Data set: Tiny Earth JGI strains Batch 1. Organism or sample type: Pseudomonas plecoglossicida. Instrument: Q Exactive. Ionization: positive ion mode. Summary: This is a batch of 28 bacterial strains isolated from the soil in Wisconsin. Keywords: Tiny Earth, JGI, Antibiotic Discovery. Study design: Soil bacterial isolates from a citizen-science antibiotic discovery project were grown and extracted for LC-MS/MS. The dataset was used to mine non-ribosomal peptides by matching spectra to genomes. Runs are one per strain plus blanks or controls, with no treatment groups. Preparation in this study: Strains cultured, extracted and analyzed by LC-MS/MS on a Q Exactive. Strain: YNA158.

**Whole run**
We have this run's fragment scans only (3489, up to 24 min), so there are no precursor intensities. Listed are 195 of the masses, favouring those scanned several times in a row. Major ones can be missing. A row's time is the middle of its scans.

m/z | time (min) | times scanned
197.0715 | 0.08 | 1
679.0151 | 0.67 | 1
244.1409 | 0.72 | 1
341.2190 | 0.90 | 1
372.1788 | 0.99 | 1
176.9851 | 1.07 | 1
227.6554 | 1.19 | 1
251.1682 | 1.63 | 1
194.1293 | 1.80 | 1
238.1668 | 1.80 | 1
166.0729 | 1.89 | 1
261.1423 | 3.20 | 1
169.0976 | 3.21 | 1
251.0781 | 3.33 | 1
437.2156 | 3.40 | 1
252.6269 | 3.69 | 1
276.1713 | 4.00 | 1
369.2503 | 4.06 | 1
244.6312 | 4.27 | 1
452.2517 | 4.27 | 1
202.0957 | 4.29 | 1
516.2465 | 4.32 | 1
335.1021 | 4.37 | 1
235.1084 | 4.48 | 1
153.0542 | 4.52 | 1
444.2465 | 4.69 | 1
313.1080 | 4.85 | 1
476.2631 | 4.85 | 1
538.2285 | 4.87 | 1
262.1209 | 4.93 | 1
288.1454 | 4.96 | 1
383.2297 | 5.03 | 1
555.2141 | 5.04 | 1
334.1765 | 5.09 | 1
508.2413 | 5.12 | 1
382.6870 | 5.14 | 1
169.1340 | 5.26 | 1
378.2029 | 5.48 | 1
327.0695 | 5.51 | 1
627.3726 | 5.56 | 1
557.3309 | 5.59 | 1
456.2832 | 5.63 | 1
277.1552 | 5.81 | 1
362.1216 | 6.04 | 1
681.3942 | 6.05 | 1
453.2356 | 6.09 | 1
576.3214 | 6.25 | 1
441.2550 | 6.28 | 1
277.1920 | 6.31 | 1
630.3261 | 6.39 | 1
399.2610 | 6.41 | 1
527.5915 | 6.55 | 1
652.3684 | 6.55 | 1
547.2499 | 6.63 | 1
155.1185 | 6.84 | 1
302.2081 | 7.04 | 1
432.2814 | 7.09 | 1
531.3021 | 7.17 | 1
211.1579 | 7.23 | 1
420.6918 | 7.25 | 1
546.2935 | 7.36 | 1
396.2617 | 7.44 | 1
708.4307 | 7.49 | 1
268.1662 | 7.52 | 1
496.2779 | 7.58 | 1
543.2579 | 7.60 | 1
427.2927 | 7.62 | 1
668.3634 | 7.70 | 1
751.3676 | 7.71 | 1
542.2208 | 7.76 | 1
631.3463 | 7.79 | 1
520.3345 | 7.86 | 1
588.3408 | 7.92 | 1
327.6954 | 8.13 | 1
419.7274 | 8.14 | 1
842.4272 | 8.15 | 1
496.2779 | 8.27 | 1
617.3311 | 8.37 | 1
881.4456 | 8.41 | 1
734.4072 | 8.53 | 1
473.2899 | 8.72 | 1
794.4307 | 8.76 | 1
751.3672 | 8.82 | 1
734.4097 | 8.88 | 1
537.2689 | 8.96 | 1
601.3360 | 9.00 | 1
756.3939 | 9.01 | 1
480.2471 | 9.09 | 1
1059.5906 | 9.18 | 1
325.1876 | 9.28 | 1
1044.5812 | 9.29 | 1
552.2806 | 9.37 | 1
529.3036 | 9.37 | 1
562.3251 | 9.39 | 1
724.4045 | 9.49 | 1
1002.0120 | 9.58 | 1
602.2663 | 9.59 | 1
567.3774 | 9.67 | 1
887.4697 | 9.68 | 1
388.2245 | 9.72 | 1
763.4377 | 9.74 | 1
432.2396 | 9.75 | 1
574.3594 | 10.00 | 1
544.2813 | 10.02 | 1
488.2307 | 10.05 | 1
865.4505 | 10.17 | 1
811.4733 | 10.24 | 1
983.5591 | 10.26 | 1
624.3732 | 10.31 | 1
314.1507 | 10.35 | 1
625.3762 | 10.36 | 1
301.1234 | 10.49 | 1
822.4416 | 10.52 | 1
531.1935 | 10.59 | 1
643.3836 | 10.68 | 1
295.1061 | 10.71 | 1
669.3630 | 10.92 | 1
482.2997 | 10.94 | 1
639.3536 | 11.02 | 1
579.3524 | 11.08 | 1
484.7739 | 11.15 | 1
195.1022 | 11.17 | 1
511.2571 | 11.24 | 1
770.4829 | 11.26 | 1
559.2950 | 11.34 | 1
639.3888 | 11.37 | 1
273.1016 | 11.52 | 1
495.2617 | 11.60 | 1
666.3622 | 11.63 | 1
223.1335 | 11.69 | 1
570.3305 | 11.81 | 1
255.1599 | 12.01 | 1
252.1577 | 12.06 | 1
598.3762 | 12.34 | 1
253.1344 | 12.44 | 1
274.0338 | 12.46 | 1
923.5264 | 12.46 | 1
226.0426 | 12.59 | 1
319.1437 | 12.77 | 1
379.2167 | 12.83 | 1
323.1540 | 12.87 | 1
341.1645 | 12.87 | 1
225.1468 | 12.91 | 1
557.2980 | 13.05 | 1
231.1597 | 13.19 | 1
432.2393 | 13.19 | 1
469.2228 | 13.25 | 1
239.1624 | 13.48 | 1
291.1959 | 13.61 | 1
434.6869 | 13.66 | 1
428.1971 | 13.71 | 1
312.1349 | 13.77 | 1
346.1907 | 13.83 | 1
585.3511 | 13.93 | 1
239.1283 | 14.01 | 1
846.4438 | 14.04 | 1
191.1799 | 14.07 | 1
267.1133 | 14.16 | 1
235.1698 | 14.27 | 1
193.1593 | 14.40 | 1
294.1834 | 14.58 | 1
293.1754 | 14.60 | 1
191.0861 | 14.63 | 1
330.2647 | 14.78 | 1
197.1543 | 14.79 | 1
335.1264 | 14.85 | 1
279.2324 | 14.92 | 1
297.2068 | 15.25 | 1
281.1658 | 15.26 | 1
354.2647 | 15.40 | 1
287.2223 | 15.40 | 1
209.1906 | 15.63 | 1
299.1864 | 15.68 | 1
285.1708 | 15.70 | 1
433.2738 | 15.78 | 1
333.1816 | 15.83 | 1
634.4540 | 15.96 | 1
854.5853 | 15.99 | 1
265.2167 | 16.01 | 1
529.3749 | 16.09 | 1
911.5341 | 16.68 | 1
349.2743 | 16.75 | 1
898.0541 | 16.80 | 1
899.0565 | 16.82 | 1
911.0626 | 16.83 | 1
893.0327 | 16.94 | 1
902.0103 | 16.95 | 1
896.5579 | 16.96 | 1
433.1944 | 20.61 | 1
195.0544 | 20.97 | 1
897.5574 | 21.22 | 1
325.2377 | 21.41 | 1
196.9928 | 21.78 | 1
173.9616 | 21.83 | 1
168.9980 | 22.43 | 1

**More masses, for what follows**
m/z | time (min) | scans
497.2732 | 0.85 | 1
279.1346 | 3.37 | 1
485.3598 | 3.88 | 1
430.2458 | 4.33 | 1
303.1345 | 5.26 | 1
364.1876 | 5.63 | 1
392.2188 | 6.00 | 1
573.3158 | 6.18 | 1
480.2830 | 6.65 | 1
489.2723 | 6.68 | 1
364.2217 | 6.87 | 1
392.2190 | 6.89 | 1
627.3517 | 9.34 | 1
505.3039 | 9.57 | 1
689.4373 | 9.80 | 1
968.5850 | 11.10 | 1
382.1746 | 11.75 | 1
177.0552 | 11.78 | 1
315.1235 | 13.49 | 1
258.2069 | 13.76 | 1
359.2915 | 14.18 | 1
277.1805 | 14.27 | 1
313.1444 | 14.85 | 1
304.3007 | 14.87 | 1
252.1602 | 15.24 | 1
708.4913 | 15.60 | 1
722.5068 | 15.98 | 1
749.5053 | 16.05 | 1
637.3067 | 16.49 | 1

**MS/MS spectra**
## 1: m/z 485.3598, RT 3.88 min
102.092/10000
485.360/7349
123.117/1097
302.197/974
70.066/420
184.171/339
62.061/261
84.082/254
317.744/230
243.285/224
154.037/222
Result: Likely CC1(C)CC(OC(=O)CCC(=O)OC2CC(C)(C)N(CCO)C(C)(C)C2)CC(C)(C)N1CCO (C26H48N2O6, [M+H]+). Confidence 0.71. Class: Piperidines.
Fragment ions: 70.066 C4H8N+; 102.092 C5H12NO+; 123.117 C9H15+; 302.197 C15H28NO5+; 485.360 C26H49N2O6+ precursor
Possible structures for C26H48N2O6 [M+H]+ (probability): CC1(C)CC(OC(=O)CCC(=O)OC2CC(C)(C)N(CCO)C(C)(C)C2)CC(C)(C)N1CCO, p=0.71; CCON1C(C)(C)CC(OC(=O)CCC(=O)OC2CC(C)(C)N(OCC)C(C)(C)C2)CC1(C)C, p=0.04; not listed, p=0.25

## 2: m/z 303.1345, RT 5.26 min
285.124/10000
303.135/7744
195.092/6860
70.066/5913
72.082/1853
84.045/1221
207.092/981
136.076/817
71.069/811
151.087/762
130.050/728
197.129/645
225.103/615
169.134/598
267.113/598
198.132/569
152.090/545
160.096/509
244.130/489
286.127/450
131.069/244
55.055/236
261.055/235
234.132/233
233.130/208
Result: Tentatively Aspergillspin B, OCC(O)C(O)CC(O)c1nccc2c1[nH]c1ccccc12 (C16H18N2O4, [M+H]+). Confidence 0.61.
Fragment ions: 70.066 C4H8N+; 72.082 C4H10N+; 84.045 C4H6NO+; 130.050 C5H8NO3+; 136.076 C8H10NO+; 151.087 C8H11N2O+; 195.092 C13H11N2+; 207.092 C14H11N2+; 225.103 C14H13N2O+ loss of C2H6O3; 267.113 C16H15N2O2+ loss of 2 H2O; 285.124 C16H17N2O3+ loss of H2O; 303.135 C16H19N2O4+ precursor
Possible structures for C16H18N2O4 [M+H]+ (probability): Aspergillspin B, OCC(O)C(O)CC(O)c1nccc2c1[nH]c1ccccc12, p=0.61; not listed, p=0.39

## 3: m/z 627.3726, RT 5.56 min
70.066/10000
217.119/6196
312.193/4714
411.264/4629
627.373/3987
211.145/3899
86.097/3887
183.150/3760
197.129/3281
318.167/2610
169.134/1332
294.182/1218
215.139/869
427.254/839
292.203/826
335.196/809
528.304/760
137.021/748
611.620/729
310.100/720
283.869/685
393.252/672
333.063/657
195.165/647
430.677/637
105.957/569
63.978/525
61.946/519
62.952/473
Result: [M+H]+ of C29H50N6O9; a weak lead is CCC(C)C(NC(=O)C1CCCN1C(=O)C(N)C(C)C)C(=O)NC(C(=O)N1CCCC1C(=O)NC(C(=O)O)C(C)O)C(C)O or something close to it. Confidence 0.52. Class: Polypeptides.
Fragment ions: 70.066 C4H8N+; 86.097 C5H12N+; 169.134 C9H17N2O+; 183.150 C10H19N2O+; 197.129 C10H17N2O2+; 211.145 C11H19N2O2+; 215.139 C10H19N2O3+; 217.119 C9H17N2O4+; 292.203 C16H26N3O2+; 294.182 C15H24N3O3+; 312.193 C15H26N3O4+; 318.167 C13H24N3O6+; 393.252 C20H33N4O4+; 411.264 C22H37NO6+•; 528.304 C24H42N5O8+ loss of C5H9NO; 627.373 C29H51N6O9+ precursor
Possible structures for C29H50N6O9 [M+H]+ (probability): CCC(C)C(NC(=O)C1CCCN1C(=O)C(N)C(C)C)C(=O)NC(C(=O)N1CCCC1C(=O)NC(C(=O)O)C(C)O)C(C)O, p=0.12; CC(C)CC(NC(=O)C1CCCN1C(=O)C(N)C(C)C)C(=O)NC(C(=O)N1CCCC1C(=O)NC(C(=O)O)C(C)O)C(C)O (in silico), p=0.03; not listed, p=0.85

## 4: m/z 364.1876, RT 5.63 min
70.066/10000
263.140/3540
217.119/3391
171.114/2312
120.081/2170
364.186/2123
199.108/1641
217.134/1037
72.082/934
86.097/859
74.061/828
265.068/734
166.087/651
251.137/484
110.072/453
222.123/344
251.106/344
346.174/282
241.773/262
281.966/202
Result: [M+H]+ of C18H25N3O5; probably Thr-Pro-Phe, CC(O)C(N)C(=O)N1CCCC1C(=O)NC(Cc1ccccc1)C(=O)O or a near isomer. Confidence 0.72. Class: Polypeptides.
Fragment ions: 70.066 C4H8N+; 72.082 C4H10N+; 74.061 C3H8NO+; 86.097 C5H12N+; 110.072 C5H8N3+; 120.081 C8H10N+; 166.087 C9H12NO2+; 171.114 C8H15N2O2+; 199.108 C9H15N2O3+; 217.119 C9H17N2O4+; 217.134 C13H17N2O+; 263.140 C14H19N2O3+; 364.186 C18H26N3O5+ precursor

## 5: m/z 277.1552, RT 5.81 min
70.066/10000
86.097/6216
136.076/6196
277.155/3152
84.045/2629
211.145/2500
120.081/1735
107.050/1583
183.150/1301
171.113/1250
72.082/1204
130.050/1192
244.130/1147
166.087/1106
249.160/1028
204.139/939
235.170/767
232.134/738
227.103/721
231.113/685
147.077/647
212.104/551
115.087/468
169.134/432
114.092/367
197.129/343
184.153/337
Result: [M+H]+ of C15H20N2O3; a weak lead is Cyclo(Tyr-Leu), CC(C)CC1NC(=O)C(Cc2ccc(O)cc2)NC1=O or something close to it. Confidence 0.54. Class: Carboxylic acids and derivatives.
Fragment ions: 70.066 C4H8N+; 72.082 C4H10N+; 84.045 C4H6NO+; 86.097 C5H12N+; 107.050 C7H7O+; 115.087 C5H11N2O+; 120.081 C8H10N+; 130.050 C5H8NO3+; 136.076 C8H10NO+; 147.077 C5H11N2O3+; 166.087 C9H12NO2+; 169.134 C9H17N2O+; 171.113 C8H15N2O2+; 204.139 C13H18NO+ loss of C2H3NO2; 211.145 C11H19N2O2+ loss of C4H2O; 231.113 C13H15N2O2+ loss of C2H6O; 232.134 C14H18NO2+ loss of CH3NO; 249.160 C14H21N2O2+ loss of CO; 277.155 C15H21N2O3+ precursor
Possible structures for C15H20N2O3 [M+H]+ (probability): Cyclo(Tyr-Leu), CC(C)CC1NC(=O)C(Cc2ccc(O)cc2)NC1=O, p=0.20; CCC(C)C1NC(=O)C(Cc2ccc(O)cc2)NC1=O, p=0.13; not listed, p=0.67

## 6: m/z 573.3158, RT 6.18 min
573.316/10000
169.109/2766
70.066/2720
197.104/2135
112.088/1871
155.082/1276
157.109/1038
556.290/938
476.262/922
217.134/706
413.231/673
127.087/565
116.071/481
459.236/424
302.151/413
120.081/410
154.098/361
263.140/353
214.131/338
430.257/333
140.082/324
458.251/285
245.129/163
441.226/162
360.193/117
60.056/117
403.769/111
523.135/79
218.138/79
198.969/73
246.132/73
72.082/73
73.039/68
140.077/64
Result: [M+H]+ of C27H40N8O6; a weak lead is NC(N)=NCCCC(N)C(=O)NCC(=O)N1CCCC1C(=O)NC(Cc1ccccc1)C(=O)N1CCCC1C(=O)O or something close to it. Confidence 0.52. Class: Polypeptides.
Fragment ions: 70.066 C4H8N+; 112.088 C5H10N3+; 116.071 C5H10NO2+; 120.081 C8H10N+; 127.087 C6H11N2O+; 140.082 C6H10N3O+; 154.098 C7H12N3O+; 155.082 C7H11N2O2+; 157.109 C6H13N4O+; 169.109 C7H13N4O+; 197.104 C8H13N4O2+; 214.131 C8H16N5O2+; 217.134 C13H17N2O+; 245.129 C14H17N2O2+; 263.140 C14H19N2O3+; 302.151 C16H20N3O3+; 360.193 C19H26N3O4+; 413.231 C21H29N6O3+; 430.257 C21H32N7O3+; 441.226 C22H29N6O4+; 459.236 C22H31N6O5+; 476.262 C22H34N7O5+ loss of C5H7NO; 556.290 C27H38N7O6+ loss of NH3; 573.316 C27H41N8O6+ precursor
Possible structures for C27H40N8O6 [M+H]+ (probability): NC(N)=NCCCC(N)C(=O)NCC(=O)N1CCCC1C(=O)NC(Cc1ccccc1)C(=O)N1CCCC1C(=O)O, p=0.12; not listed, p=0.88

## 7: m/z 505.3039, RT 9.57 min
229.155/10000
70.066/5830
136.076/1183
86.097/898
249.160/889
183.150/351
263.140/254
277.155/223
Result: [M+H]+ of C26H40N4O6; a weak lead is CCC(C)C(NC(=O)C1CCCN1C(=O)C(NC(=O)C(N)Cc1ccc(O)cc1)C(C)CC)C(=O)O or something close to it. Confidence 0.53.
Fragment ions: 70.066 C4H8N+; 86.097 C5H12N+; 136.076 C8H10NO+; 229.155 C11H21N2O3+; 249.160 C14H21N2O2+

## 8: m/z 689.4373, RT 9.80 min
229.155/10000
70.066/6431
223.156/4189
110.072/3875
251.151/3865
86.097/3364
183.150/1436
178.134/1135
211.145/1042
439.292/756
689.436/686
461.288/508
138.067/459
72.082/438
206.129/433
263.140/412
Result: [M+H]+ of C34H56N8O7; a weak lead is CC(C)CC(NC(=O)C1CCCN1C(=O)C(CC(C)C)NC(=O)C1CCCN1C(=O)C(CC(C)C)NC(=O)C(N)Cc1cnc[nH]1)C(=O)O or something close to it. Confidence 0.51.
Fragment ions: 70.066 C4H8N+; 72.082 C4H10N+; 86.097 C5H12N+; 110.072 C5H8N3+; 138.067 C6H8N3O+; 178.134 C10H16N3+; 183.150 C10H19N2O+; 206.129 C11H16N3O+; 211.145 C11H19N2O2+; 223.156 C11H19N4O+; 229.155 C11H21N2O3+; 263.140 C14H19N2O3+; 439.292 C22H39N4O5+; 461.288 C23H37N6O4+; 689.436 C34H57N8O7+ precursor
Possible structures for C34H56N8O7 [M+H]+ (probability): CC(C)CC(NC(=O)C1CCCN1C(=O)C(CC(C)C)NC(=O)C1CCCN1C(=O)C(CC(C)C)NC(=O)C(N)Cc1cnc[nH]1)C(=O)O, p=0.31; CC(C)CC(N)C(=O)NC(Cc1cnc[nH]1)C(=O)NC(CC(C)C)C(=O)N1CCCC1C(=O)NC(CC(C)C)C(=O)N1CCCC1C(=O)O, p=0.04; not listed, p=0.65

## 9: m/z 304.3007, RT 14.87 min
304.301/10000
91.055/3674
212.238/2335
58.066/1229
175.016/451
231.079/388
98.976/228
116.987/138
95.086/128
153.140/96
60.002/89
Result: [M]+ of C21H38N; probably Benzododecinium, CCCCCCCCCCCC[N+](C)(C)Cc1ccccc1 or a near isomer. Confidence 0.85. Class: Benzene and substituted derivatives.
Fragment ions: 58.066 C3H8N+; 91.055 C7H7+; 212.238 C14H30N+ loss of C7H8; 304.301 C21H38N+ precursor

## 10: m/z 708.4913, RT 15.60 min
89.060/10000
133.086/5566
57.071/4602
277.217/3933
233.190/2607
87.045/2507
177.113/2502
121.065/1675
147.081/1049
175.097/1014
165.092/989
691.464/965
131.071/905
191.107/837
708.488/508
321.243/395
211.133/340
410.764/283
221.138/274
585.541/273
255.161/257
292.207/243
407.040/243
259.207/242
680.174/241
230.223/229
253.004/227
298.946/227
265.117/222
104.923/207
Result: Tentatively Octoxynol-11, CC(C)(C)CC(C)(C)c1ccc(OCCOCCOCCOCCOCCOCCOCCOCCOCCOCCOCCO)cc1 (C36H66O12, [M+NH4]+). Confidence 0.64. Class: Benzene and substituted derivatives.
Fragment ions: 57.071 C4H9+; 87.045 C4H7O2+; 89.060 C4H9O2+; 121.065 C8H9O+; 131.071 C6H11O3+; 133.086 C6H13O3+; 147.081 C10H11O+; 165.092 C10H13O2+; 175.097 C8H15O4+; 177.113 C8H17O4+; 191.107 C12H15O2+; 233.190 C16H25O+; 277.217 C18H29O2+; 691.464 C36H67O12+ loss of NH3; 708.488 C36H70NO12+ precursor
Possible structures for C36H66O12 [M+NH4]+ (probability): Octoxynol-11, CC(C)(C)CC(C)(C)c1ccc(OCCOCCOCCOCCOCCOCCOCCOCCOCCOCCOCCO)cc1, p=0.64; CCCCCCCCc1ccc(OCCOCCOCCOCCOCCOCCOCCOCCOCCOCCOCCO)cc1, p=0.03; not listed, p=0.33

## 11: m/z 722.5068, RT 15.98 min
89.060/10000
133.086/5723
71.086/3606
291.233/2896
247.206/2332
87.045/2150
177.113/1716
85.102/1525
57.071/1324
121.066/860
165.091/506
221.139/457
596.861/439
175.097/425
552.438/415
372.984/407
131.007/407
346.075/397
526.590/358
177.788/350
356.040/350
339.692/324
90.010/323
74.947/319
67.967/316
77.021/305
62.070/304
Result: [M+NH4]+ of C37H68O12; a weak lead is CCCCCCCCCc1ccc(OCCOCCOCCOCCOCCOCCOCCOCCOCCOCCOCCO)cc1 or something close to it. Confidence 0.52. Class: Phenol ethers.
Fragment ions: 57.071 C4H9+; 71.086 C5H11+; 85.102 C6H13+; 87.045 C4H7O2+; 89.060 C4H9O2+; 121.066 C8H9O+; 133.086 C6H13O3+; 165.091 C10H13O2+; 175.097 C8H15O4+; 177.113 C8H17O4+; 221.139 C10H21O5+; 247.206 C17H27O+; 291.233 C19H31O2+
Possible structures for C37H68O12 [M+NH4]+ (probability): CCCCCCCCCc1ccc(OCCOCCOCCOCCOCCOCCOCCOCCOCCOCCOCCO)cc1, p=0.34; CCCCCCC(C)(C)c1ccc(OCCOCCOCCOCCOCCOCCOCCOCCOCCOCCOCCO)cc1, p=0.11; CCC(C)CCC(CC)c1ccc(OCCOCCOCCOCCOCCOCCOCCOCCOCCOCCOCCO)cc1, p=0.06; not listed, p=0.49

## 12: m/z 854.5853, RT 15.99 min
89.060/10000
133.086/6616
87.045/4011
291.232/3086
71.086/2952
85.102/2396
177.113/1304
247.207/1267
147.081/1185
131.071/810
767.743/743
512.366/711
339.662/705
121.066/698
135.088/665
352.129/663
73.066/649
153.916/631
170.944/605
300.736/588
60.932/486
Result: [M+NH4]+ of C43H80O15; a weak lead is CCCCCCCCCc1ccc(OCCOCCOCCOCCOCCOCCOCCOCCOCCOCCOCCOCCOCCOCCO)cc1 or something close to it. Confidence 0.52.
Fragment ions: 71.086 C5H11+; 73.066 C4H9O+; 85.102 C6H13+; 87.045 C4H7O2+; 89.060 C4H9O2+; 121.066 C8H9O+; 131.071 C6H11O3+; 133.086 C6H13O3+; 147.081 C10H11O+; 177.113 C8H17O4+; 247.207 C17H27O+; 291.232 C19H31O2+
Possible structures for C43H80O15 [M+NH4]+ (probability): CCCCCCCCCc1ccc(OCCOCCOCCOCCOCCOCCOCCOCCOCCOCCOCCOCCOCCOCCO)cc1, p=0.33; CCC(C)CCC(CC)c1ccc(OCCOCCOCCOCCOCCOCCOCCOCCOCCOCCOCCOCCOCCOCCO)cc1, p=0.06; CCCCCCC(C)(C)c1ccc(OCCOCCOCCOCCOCCOCCOCCOCCOCCOCCOCCOCCOCCOCCO)cc1, p=0.04; not listed, p=0.57

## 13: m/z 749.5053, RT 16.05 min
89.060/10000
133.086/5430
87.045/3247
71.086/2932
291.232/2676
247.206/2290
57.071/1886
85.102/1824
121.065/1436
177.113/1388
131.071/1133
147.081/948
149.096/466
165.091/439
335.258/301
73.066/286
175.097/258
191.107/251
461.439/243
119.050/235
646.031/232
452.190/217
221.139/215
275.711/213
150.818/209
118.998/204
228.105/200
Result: Tentatively CCCCCCCCCc1ccc(OCCOCCOCCOCCOCCOCCOCCOCCOCCOCCOCCOCCO)cc1 (C39H72O13, [M+H]+). Confidence 0.64.
Fragment ions: 57.071 C4H9+; 71.086 C5H11+; 85.102 C6H13+; 87.045 C4H7O2+; 89.060 C4H9O2+; 121.065 C8H9O+; 131.071 C6H11O3+; 133.086 C6H13O3+; 147.081 C10H11O+; 149.096 C10H13O+; 165.091 C10H13O2+; 177.113 C8H17O4+; 247.206 C17H27O+; 291.232 C19H31O2+
Possible structures for C39H72O13 [M+H]+ (probability): CCCCCCCCCc1ccc(OCCOCCOCCOCCOCCOCCOCCOCCOCCOCCOCCOCCO)cc1, p=0.64; not listed, p=0.36

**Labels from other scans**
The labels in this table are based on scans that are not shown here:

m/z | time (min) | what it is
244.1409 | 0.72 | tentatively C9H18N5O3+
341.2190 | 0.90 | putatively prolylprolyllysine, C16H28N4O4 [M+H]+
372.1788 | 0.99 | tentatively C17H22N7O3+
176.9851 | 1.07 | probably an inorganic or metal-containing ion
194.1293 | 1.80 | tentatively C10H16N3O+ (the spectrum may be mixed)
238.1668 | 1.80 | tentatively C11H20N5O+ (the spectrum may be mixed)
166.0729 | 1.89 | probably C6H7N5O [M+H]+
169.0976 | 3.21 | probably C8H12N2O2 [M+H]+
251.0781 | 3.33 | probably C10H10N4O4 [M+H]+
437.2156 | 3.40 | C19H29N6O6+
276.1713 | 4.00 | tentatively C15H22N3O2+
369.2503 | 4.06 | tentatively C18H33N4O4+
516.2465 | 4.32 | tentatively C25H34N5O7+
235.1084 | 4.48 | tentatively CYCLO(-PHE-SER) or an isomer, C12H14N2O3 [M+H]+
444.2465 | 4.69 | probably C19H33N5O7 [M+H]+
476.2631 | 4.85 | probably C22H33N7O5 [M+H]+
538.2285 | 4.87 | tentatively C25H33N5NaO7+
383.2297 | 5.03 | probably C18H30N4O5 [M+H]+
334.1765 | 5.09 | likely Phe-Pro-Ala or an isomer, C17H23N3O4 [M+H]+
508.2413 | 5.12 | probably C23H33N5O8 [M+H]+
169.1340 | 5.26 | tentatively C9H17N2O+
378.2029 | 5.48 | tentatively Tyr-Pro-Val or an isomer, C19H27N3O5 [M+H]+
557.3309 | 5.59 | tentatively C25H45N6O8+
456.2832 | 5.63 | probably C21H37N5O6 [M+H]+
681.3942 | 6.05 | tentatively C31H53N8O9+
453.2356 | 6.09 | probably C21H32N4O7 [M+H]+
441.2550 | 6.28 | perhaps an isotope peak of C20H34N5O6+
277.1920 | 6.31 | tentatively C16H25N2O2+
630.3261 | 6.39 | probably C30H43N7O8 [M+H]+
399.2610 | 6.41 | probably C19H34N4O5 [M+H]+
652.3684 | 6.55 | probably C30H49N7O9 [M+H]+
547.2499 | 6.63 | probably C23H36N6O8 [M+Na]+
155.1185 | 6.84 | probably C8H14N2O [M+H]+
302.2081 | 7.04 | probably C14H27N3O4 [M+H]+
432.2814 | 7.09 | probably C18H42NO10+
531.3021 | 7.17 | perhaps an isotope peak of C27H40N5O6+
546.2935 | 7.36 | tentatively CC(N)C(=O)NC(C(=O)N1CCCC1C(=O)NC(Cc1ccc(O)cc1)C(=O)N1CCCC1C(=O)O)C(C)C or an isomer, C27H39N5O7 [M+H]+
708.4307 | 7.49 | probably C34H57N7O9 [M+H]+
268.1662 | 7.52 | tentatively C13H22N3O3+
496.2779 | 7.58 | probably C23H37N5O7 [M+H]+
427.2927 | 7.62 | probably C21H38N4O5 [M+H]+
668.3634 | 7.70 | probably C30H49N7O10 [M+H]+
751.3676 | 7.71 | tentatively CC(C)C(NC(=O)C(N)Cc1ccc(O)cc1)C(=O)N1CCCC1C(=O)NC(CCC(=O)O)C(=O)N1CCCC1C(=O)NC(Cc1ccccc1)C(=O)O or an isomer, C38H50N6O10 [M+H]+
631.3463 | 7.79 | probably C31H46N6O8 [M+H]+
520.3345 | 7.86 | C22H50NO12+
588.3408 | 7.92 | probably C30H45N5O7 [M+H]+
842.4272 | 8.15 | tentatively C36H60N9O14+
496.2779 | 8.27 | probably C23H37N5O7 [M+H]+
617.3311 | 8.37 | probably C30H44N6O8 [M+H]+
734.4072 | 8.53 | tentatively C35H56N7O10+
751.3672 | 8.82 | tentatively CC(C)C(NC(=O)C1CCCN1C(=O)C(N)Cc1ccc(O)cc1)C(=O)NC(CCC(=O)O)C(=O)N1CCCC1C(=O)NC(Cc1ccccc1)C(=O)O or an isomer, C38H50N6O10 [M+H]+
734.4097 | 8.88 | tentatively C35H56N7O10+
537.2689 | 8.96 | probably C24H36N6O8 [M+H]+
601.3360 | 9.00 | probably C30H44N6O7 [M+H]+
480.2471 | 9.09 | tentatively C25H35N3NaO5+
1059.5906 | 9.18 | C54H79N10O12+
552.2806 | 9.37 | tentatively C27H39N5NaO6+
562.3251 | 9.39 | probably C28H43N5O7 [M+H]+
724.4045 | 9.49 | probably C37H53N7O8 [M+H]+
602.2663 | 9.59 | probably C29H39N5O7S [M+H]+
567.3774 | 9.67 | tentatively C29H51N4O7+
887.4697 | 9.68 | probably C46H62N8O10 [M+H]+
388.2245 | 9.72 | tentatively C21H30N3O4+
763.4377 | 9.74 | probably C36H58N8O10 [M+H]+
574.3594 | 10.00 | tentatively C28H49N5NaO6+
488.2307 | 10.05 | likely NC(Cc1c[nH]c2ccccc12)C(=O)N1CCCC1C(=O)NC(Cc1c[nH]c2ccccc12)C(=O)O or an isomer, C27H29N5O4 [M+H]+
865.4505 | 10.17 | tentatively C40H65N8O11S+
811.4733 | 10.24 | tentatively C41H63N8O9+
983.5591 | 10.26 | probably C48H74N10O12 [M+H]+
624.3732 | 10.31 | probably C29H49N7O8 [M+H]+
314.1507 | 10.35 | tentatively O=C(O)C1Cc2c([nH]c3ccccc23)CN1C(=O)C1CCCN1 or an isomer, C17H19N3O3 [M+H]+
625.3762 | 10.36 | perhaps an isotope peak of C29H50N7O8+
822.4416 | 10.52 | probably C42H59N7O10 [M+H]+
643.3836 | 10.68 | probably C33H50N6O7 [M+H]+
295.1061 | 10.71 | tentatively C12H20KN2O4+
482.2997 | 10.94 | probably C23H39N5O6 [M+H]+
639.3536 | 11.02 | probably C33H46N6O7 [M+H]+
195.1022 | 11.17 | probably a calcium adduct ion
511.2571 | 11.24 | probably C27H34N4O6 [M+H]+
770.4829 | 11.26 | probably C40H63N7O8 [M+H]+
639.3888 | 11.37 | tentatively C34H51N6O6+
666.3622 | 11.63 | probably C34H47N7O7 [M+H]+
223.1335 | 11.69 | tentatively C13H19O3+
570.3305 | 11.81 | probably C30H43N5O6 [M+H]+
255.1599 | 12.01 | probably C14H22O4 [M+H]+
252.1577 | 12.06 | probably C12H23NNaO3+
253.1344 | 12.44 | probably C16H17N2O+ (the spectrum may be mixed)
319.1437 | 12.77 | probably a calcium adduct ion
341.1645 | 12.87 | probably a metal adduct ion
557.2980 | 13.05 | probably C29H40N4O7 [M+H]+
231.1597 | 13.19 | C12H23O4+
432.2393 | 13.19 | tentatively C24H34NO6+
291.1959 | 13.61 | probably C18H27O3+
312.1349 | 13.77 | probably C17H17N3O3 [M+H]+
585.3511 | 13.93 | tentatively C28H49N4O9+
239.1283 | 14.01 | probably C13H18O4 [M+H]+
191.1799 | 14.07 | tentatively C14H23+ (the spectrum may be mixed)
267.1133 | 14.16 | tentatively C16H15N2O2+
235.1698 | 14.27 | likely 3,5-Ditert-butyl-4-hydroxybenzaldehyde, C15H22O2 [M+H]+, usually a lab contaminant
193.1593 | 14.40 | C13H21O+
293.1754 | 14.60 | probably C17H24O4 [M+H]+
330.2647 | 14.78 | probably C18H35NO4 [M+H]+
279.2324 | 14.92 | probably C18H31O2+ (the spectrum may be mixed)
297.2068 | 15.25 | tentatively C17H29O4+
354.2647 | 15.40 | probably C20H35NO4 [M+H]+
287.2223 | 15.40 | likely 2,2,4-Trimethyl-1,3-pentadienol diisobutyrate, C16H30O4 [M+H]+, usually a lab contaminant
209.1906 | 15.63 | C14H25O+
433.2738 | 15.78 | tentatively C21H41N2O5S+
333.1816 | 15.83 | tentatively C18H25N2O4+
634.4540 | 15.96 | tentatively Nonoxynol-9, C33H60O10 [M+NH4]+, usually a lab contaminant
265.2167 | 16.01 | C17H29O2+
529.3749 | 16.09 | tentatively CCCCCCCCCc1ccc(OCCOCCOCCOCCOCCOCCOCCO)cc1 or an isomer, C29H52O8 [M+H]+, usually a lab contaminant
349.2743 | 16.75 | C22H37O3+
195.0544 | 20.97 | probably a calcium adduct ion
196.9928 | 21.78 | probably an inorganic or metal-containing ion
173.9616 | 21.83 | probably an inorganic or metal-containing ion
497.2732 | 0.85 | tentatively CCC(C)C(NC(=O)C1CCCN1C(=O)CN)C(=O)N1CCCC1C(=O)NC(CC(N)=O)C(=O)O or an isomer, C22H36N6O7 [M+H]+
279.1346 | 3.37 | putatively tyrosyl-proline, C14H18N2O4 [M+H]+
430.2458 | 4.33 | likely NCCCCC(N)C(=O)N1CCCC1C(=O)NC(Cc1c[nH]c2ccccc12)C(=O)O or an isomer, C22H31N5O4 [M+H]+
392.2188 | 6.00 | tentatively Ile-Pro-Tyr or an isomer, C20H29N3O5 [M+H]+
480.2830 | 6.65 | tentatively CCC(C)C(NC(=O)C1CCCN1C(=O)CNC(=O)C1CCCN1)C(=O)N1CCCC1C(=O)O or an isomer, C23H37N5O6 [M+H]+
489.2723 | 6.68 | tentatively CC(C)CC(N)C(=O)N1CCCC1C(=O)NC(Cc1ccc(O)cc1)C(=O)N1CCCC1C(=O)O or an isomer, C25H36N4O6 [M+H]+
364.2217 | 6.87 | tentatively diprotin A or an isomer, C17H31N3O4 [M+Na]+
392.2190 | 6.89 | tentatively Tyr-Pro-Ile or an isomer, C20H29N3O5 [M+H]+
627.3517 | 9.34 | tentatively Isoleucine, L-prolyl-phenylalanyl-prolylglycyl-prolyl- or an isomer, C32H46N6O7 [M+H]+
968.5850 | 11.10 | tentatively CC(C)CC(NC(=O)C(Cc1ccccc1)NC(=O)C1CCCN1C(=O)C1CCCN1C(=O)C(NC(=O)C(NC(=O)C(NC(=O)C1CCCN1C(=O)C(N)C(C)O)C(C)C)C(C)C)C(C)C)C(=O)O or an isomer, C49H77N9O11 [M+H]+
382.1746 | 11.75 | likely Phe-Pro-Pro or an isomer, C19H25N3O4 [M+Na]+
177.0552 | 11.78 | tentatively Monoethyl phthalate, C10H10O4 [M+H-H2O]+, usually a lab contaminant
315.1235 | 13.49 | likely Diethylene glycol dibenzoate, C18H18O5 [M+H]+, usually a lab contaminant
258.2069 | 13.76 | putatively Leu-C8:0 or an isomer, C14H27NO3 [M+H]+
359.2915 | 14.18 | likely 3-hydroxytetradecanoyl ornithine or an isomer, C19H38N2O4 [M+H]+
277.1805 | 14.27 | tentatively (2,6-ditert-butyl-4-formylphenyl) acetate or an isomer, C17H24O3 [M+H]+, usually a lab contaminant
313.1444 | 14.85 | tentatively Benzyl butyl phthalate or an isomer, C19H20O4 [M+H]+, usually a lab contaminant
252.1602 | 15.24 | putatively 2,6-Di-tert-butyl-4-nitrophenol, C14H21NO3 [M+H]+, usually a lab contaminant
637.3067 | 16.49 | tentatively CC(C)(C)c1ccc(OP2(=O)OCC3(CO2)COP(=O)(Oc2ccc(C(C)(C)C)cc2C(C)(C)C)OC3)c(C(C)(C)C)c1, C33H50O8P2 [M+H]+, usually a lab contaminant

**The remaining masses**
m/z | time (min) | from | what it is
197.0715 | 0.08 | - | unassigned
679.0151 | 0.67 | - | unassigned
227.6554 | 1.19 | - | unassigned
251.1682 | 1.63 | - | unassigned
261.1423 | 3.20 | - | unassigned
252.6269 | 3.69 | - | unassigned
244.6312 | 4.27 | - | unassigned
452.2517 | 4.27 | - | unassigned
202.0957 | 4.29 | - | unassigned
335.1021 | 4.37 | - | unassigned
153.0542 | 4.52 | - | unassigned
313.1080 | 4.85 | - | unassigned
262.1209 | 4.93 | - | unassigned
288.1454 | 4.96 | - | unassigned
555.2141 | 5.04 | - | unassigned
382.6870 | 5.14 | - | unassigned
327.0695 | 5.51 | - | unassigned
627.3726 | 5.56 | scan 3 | tentatively CCC(C)C(NC(=O)C1CCCN1C(=O)C(N)C(C)C)C(=O)NC(C(=O)N1CCCC1C(=O)NC(C(=O)O)C(C)O)C(C)O or an isomer, C29H50N6O9 [M+H]+
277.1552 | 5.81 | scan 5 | tentatively Cyclo(Tyr-Leu) or an isomer, C15H20N2O3 [M+H]+
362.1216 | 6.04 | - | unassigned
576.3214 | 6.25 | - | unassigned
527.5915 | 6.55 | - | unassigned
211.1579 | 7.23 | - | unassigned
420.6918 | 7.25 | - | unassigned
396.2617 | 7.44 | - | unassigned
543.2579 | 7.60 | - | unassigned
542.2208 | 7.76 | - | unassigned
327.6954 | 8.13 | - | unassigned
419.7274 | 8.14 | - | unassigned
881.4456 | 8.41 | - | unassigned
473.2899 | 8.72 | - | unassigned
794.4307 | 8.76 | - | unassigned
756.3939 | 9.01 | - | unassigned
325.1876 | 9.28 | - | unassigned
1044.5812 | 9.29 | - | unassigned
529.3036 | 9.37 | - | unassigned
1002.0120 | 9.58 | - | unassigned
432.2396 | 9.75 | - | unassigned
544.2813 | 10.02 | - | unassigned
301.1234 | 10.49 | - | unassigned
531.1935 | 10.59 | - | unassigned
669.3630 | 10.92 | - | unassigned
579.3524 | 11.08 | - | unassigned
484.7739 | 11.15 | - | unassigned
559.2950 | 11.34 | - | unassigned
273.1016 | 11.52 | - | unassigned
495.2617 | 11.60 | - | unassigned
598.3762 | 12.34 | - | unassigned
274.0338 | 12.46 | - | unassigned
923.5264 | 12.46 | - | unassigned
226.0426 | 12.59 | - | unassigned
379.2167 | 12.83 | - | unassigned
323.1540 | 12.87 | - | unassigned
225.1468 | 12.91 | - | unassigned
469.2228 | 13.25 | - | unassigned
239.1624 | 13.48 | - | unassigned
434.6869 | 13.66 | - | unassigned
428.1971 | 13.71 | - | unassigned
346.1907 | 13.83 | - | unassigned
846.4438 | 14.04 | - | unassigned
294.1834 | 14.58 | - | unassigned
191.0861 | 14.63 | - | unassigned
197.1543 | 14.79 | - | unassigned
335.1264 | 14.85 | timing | probably [M+Na]+ of the molecule that gives 313.1444 (tentatively Benzyl butyl phthalate or an isomer), usually a lab contaminant
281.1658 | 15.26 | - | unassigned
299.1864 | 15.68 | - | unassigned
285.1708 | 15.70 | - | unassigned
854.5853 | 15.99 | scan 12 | tentatively CCCCCCCCCc1ccc(OCCOCCOCCOCCOCCOCCOCCOCCOCCOCCOCCOCCOCCOCCO)cc1 or an isomer, C43H80O15 [M+NH4]+, usually a lab contaminant
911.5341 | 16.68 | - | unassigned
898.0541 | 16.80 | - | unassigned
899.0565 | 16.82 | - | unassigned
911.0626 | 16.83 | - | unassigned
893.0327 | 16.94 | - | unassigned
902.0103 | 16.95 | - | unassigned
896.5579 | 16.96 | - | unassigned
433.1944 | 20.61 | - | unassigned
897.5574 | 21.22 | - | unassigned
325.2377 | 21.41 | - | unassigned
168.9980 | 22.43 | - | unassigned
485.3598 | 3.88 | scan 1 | likely CC1(C)CC(OC(=O)CCC(=O)OC2CC(C)(C)N(CCO)C(C)(C)C2)CC(C)(C)N1CCO, C26H48N2O6 [M+H]+, usually a lab contaminant
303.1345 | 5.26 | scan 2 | tentatively Aspergillspin B, C16H18N2O4 [M+H]+
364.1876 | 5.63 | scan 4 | likely Thr-Pro-Phe or an isomer, C18H25N3O5 [M+H]+
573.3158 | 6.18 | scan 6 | tentatively NC(N)=NCCCC(N)C(=O)NCC(=O)N1CCCC1C(=O)NC(Cc1ccccc1)C(=O)N1CCCC1C(=O)O or an isomer, C27H40N8O6 [M+H]+
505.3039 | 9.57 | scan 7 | tentatively CCC(C)C(NC(=O)C1CCCN1C(=O)C(NC(=O)C(N)Cc1ccc(O)cc1)C(C)CC)C(=O)O or an isomer, C26H40N4O6 [M+H]+
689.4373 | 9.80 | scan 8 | tentatively CC(C)CC(NC(=O)C1CCCN1C(=O)C(CC(C)C)NC(=O)C1CCCN1C(=O)C(CC(C)C)NC(=O)C(N)Cc1cnc[nH]1)C(=O)O or an isomer, C34H56N8O7 [M+H]+
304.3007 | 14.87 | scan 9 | likely Benzododecinium or an isomer, C21H38N [M]+, usually a lab contaminant
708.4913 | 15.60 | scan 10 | tentatively Octoxynol-11, C36H66O12 [M+NH4]+, usually a lab contaminant
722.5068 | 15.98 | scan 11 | tentatively CCCCCCCCCc1ccc(OCCOCCOCCOCCOCCOCCOCCOCCOCCOCCOCCO)cc1 or an isomer, C37H68O12 [M+NH4]+, usually a lab contaminant
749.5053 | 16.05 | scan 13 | tentatively CCCCCCCCCc1ccc(OCCOCCOCCOCCOCCOCCOCCOCCOCCOCCOCCOCCO)cc1, C39H72O13 [M+H]+, usually a lab contaminant

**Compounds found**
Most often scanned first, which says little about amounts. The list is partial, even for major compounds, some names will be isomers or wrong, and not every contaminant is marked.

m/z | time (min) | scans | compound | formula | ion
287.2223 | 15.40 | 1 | likely 2,2,4-Trimethyl-1,3-pentadienol diisobutyrate, usually a lab contaminant | C16H30O4 | [M+H]+
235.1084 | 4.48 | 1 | tentatively CYCLO(-PHE-SER) or an isomer | C12H14N2O3 | [M+H]+
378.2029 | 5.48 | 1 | tentatively Tyr-Pro-Val or an isomer | C19H27N3O5 | [M+H]+
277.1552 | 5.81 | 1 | tentatively Cyclo(Tyr-Leu) or an isomer | C15H20N2O3 | [M+H]+
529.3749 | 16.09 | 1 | tentatively CCCCCCCCCc1ccc(OCCOCCOCCOCCOCCOCCOCCO)cc1 or an isomer, usually a lab contaminant | C29H52O8 | [M+H]+
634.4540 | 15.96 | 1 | tentatively Nonoxynol-9, usually a lab contaminant | C33H60O10 | [M+NH4]+
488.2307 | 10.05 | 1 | likely NC(Cc1c[nH]c2ccccc12)C(=O)N1CCCC1C(=O)NC(Cc1c[nH]c2ccccc12)C(=O)O or an isomer | C27H29N5O4 | [M+H]+
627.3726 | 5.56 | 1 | tentatively CCC(C)C(NC(=O)C1CCCN1C(=O)C(N)C(C)C)C(=O)NC(C(=O)N1CCCC1C(=O)NC(C(=O)O)C(C)O)C(C)O or an isomer | C29H50N6O9 | [M+H]+
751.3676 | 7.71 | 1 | tentatively CC(C)C(NC(=O)C(N)Cc1ccc(O)cc1)C(=O)N1CCCC1C(=O)NC(CCC(=O)O)C(=O)N1CCCC1C(=O)NC(Cc1ccccc1)C(=O)O or an isomer | C38H50N6O10 | [M+H]+
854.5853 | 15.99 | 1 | tentatively CCCCCCCCCc1ccc(OCCOCCOCCOCCOCCOCCOCCOCCOCCOCCOCCOCCOCCOCCO)cc1 or an isomer, usually a lab contaminant | C43H80O15 | [M+NH4]+
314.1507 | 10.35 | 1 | tentatively O=C(O)C1Cc2c([nH]c3ccccc23)CN1C(=O)C1CCCN1 or an isomer | C17H19N3O3 | [M+H]+
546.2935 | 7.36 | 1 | tentatively CC(N)C(=O)NC(C(=O)N1CCCC1C(=O)NC(Cc1ccc(O)cc1)C(=O)N1CCCC1C(=O)O)C(C)C or an isomer | C27H39N5O7 | [M+H]+
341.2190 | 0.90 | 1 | putatively prolylprolyllysine | C16H28N4O4 | [M+H]+
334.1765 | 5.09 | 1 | likely Phe-Pro-Ala or an isomer | C17H23N3O4 | [M+H]+
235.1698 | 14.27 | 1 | likely 3,5-Ditert-butyl-4-hydroxybenzaldehyde, usually a lab contaminant | C15H22O2 | [M+H]+
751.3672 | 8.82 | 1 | tentatively CC(C)C(NC(=O)C1CCCN1C(=O)C(N)Cc1ccc(O)cc1)C(=O)NC(CCC(=O)O)C(=O)N1CCCC1C(=O)NC(Cc1ccccc1)C(=O)O or an isomer | C38H50N6O10 | [M+H]+
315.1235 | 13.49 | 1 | likely Diethylene glycol dibenzoate, usually a lab contaminant | C18H18O5 | [M+H]+
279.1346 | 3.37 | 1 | putatively tyrosyl-proline | C14H18N2O4 | [M+H]+
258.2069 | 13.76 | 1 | putatively Leu-C8:0 or an isomer | C14H27NO3 | [M+H]+
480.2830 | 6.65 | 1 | tentatively CCC(C)C(NC(=O)C1CCCN1C(=O)CNC(=O)C1CCCN1)C(=O)N1CCCC1C(=O)O or an isomer | C23H37N5O6 | [M+H]+
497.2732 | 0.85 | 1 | tentatively CCC(C)C(NC(=O)C1CCCN1C(=O)CN)C(=O)N1CCCC1C(=O)NC(CC(N)=O)C(=O)O or an isomer | C22H36N6O7 | [M+H]+
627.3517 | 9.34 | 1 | tentatively Isoleucine, L-prolyl-phenylalanyl-prolylglycyl-prolyl- or an isomer | C32H46N6O7 | [M+H]+
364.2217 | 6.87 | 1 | tentatively diprotin A or an isomer | C17H31N3O4 | [M+Na]+
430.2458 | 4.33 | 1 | likely NCCCCC(N)C(=O)N1CCCC1C(=O)NC(Cc1c[nH]c2ccccc12)C(=O)O or an isomer | C22H31N5O4 | [M+H]+
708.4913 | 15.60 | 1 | tentatively Octoxynol-11, usually a lab contaminant | C36H66O12 | [M+NH4]+
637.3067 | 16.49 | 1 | tentatively CC(C)(C)c1ccc(OP2(=O)OCC3(CO2)COP(=O)(Oc2ccc(C(C)(C)C)cc2C(C)(C)C)OC3)c(C(C)(C)C)c1, usually a lab contaminant | C33H50O8P2 | [M+H]+
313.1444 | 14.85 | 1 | tentatively Benzyl butyl phthalate or an isomer, usually a lab contaminant | C19H20O4 | [M+H]+
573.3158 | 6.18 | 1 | tentatively NC(N)=NCCCC(N)C(=O)NCC(=O)N1CCCC1C(=O)NC(Cc1ccccc1)C(=O)N1CCCC1C(=O)O or an isomer | C27H40N8O6 | [M+H]+
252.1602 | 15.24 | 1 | putatively 2,6-Di-tert-butyl-4-nitrophenol, usually a lab contaminant | C14H21NO3 | [M+H]+
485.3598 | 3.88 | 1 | likely CC1(C)CC(OC(=O)CCC(=O)OC2CC(C)(C)N(CCO)C(C)(C)C2)CC(C)(C)N1CCO, usually a lab contaminant | C26H48N2O6 | [M+H]+
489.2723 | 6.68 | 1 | tentatively CC(C)CC(N)C(=O)N1CCCC1C(=O)NC(Cc1ccc(O)cc1)C(=O)N1CCCC1C(=O)O or an isomer | C25H36N4O6 | [M+H]+
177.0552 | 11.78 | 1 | tentatively Monoethyl phthalate, usually a lab contaminant | C10H10O4 | [M+H-H2O]+
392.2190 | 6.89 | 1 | tentatively Tyr-Pro-Ile or an isomer | C20H29N3O5 | [M+H]+
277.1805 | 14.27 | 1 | tentatively (2,6-ditert-butyl-4-formylphenyl) acetate or an isomer, usually a lab contaminant | C17H24O3 | [M+H]+
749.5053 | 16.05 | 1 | tentatively CCCCCCCCCc1ccc(OCCOCCOCCOCCOCCOCCOCCOCCOCCOCCOCCOCCO)cc1, usually a lab contaminant | C39H72O13 | [M+H]+
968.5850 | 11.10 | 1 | tentatively CC(C)CC(NC(=O)C(Cc1ccccc1)NC(=O)C1CCCN1C(=O)C1CCCN1C(=O)C(NC(=O)C(NC(=O)C(NC(=O)C1CCCN1C(=O)C(N)C(C)O)C(C)C)C(C)C)C(C)C)C(=O)O or an isomer | C49H77N9O11 | [M+H]+
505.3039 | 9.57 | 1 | tentatively CCC(C)C(NC(=O)C1CCCN1C(=O)C(NC(=O)C(N)Cc1ccc(O)cc1)C(C)CC)C(=O)O or an isomer | C26H40N4O6 | [M+H]+
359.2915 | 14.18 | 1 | likely 3-hydroxytetradecanoyl ornithine or an isomer | C19H38N2O4 | [M+H]+
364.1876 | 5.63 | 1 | likely Thr-Pro-Phe or an isomer | C18H25N3O5 | [M+H]+
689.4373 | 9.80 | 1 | tentatively CC(C)CC(NC(=O)C1CCCN1C(=O)C(CC(C)C)NC(=O)C1CCCN1C(=O)C(CC(C)C)NC(=O)C(N)Cc1cnc[nH]1)C(=O)O or an isomer | C34H56N8O7 | [M+H]+
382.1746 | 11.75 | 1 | likely Phe-Pro-Pro or an isomer | C19H25N3O4 | [M+Na]+
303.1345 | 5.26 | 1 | tentatively Aspergillspin B | C16H18N2O4 | [M+H]+
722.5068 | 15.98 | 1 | tentatively CCCCCCCCCc1ccc(OCCOCCOCCOCCOCCOCCOCCOCCOCCOCCOCCO)cc1 or an isomer, usually a lab contaminant | C37H68O12 | [M+NH4]+
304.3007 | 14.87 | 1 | likely Benzododecinium or an isomer, usually a lab contaminant | C21H38N | [M]+
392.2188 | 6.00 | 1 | tentatively Ile-Pro-Tyr or an isomer | C20H29N3O5 | [M+H]+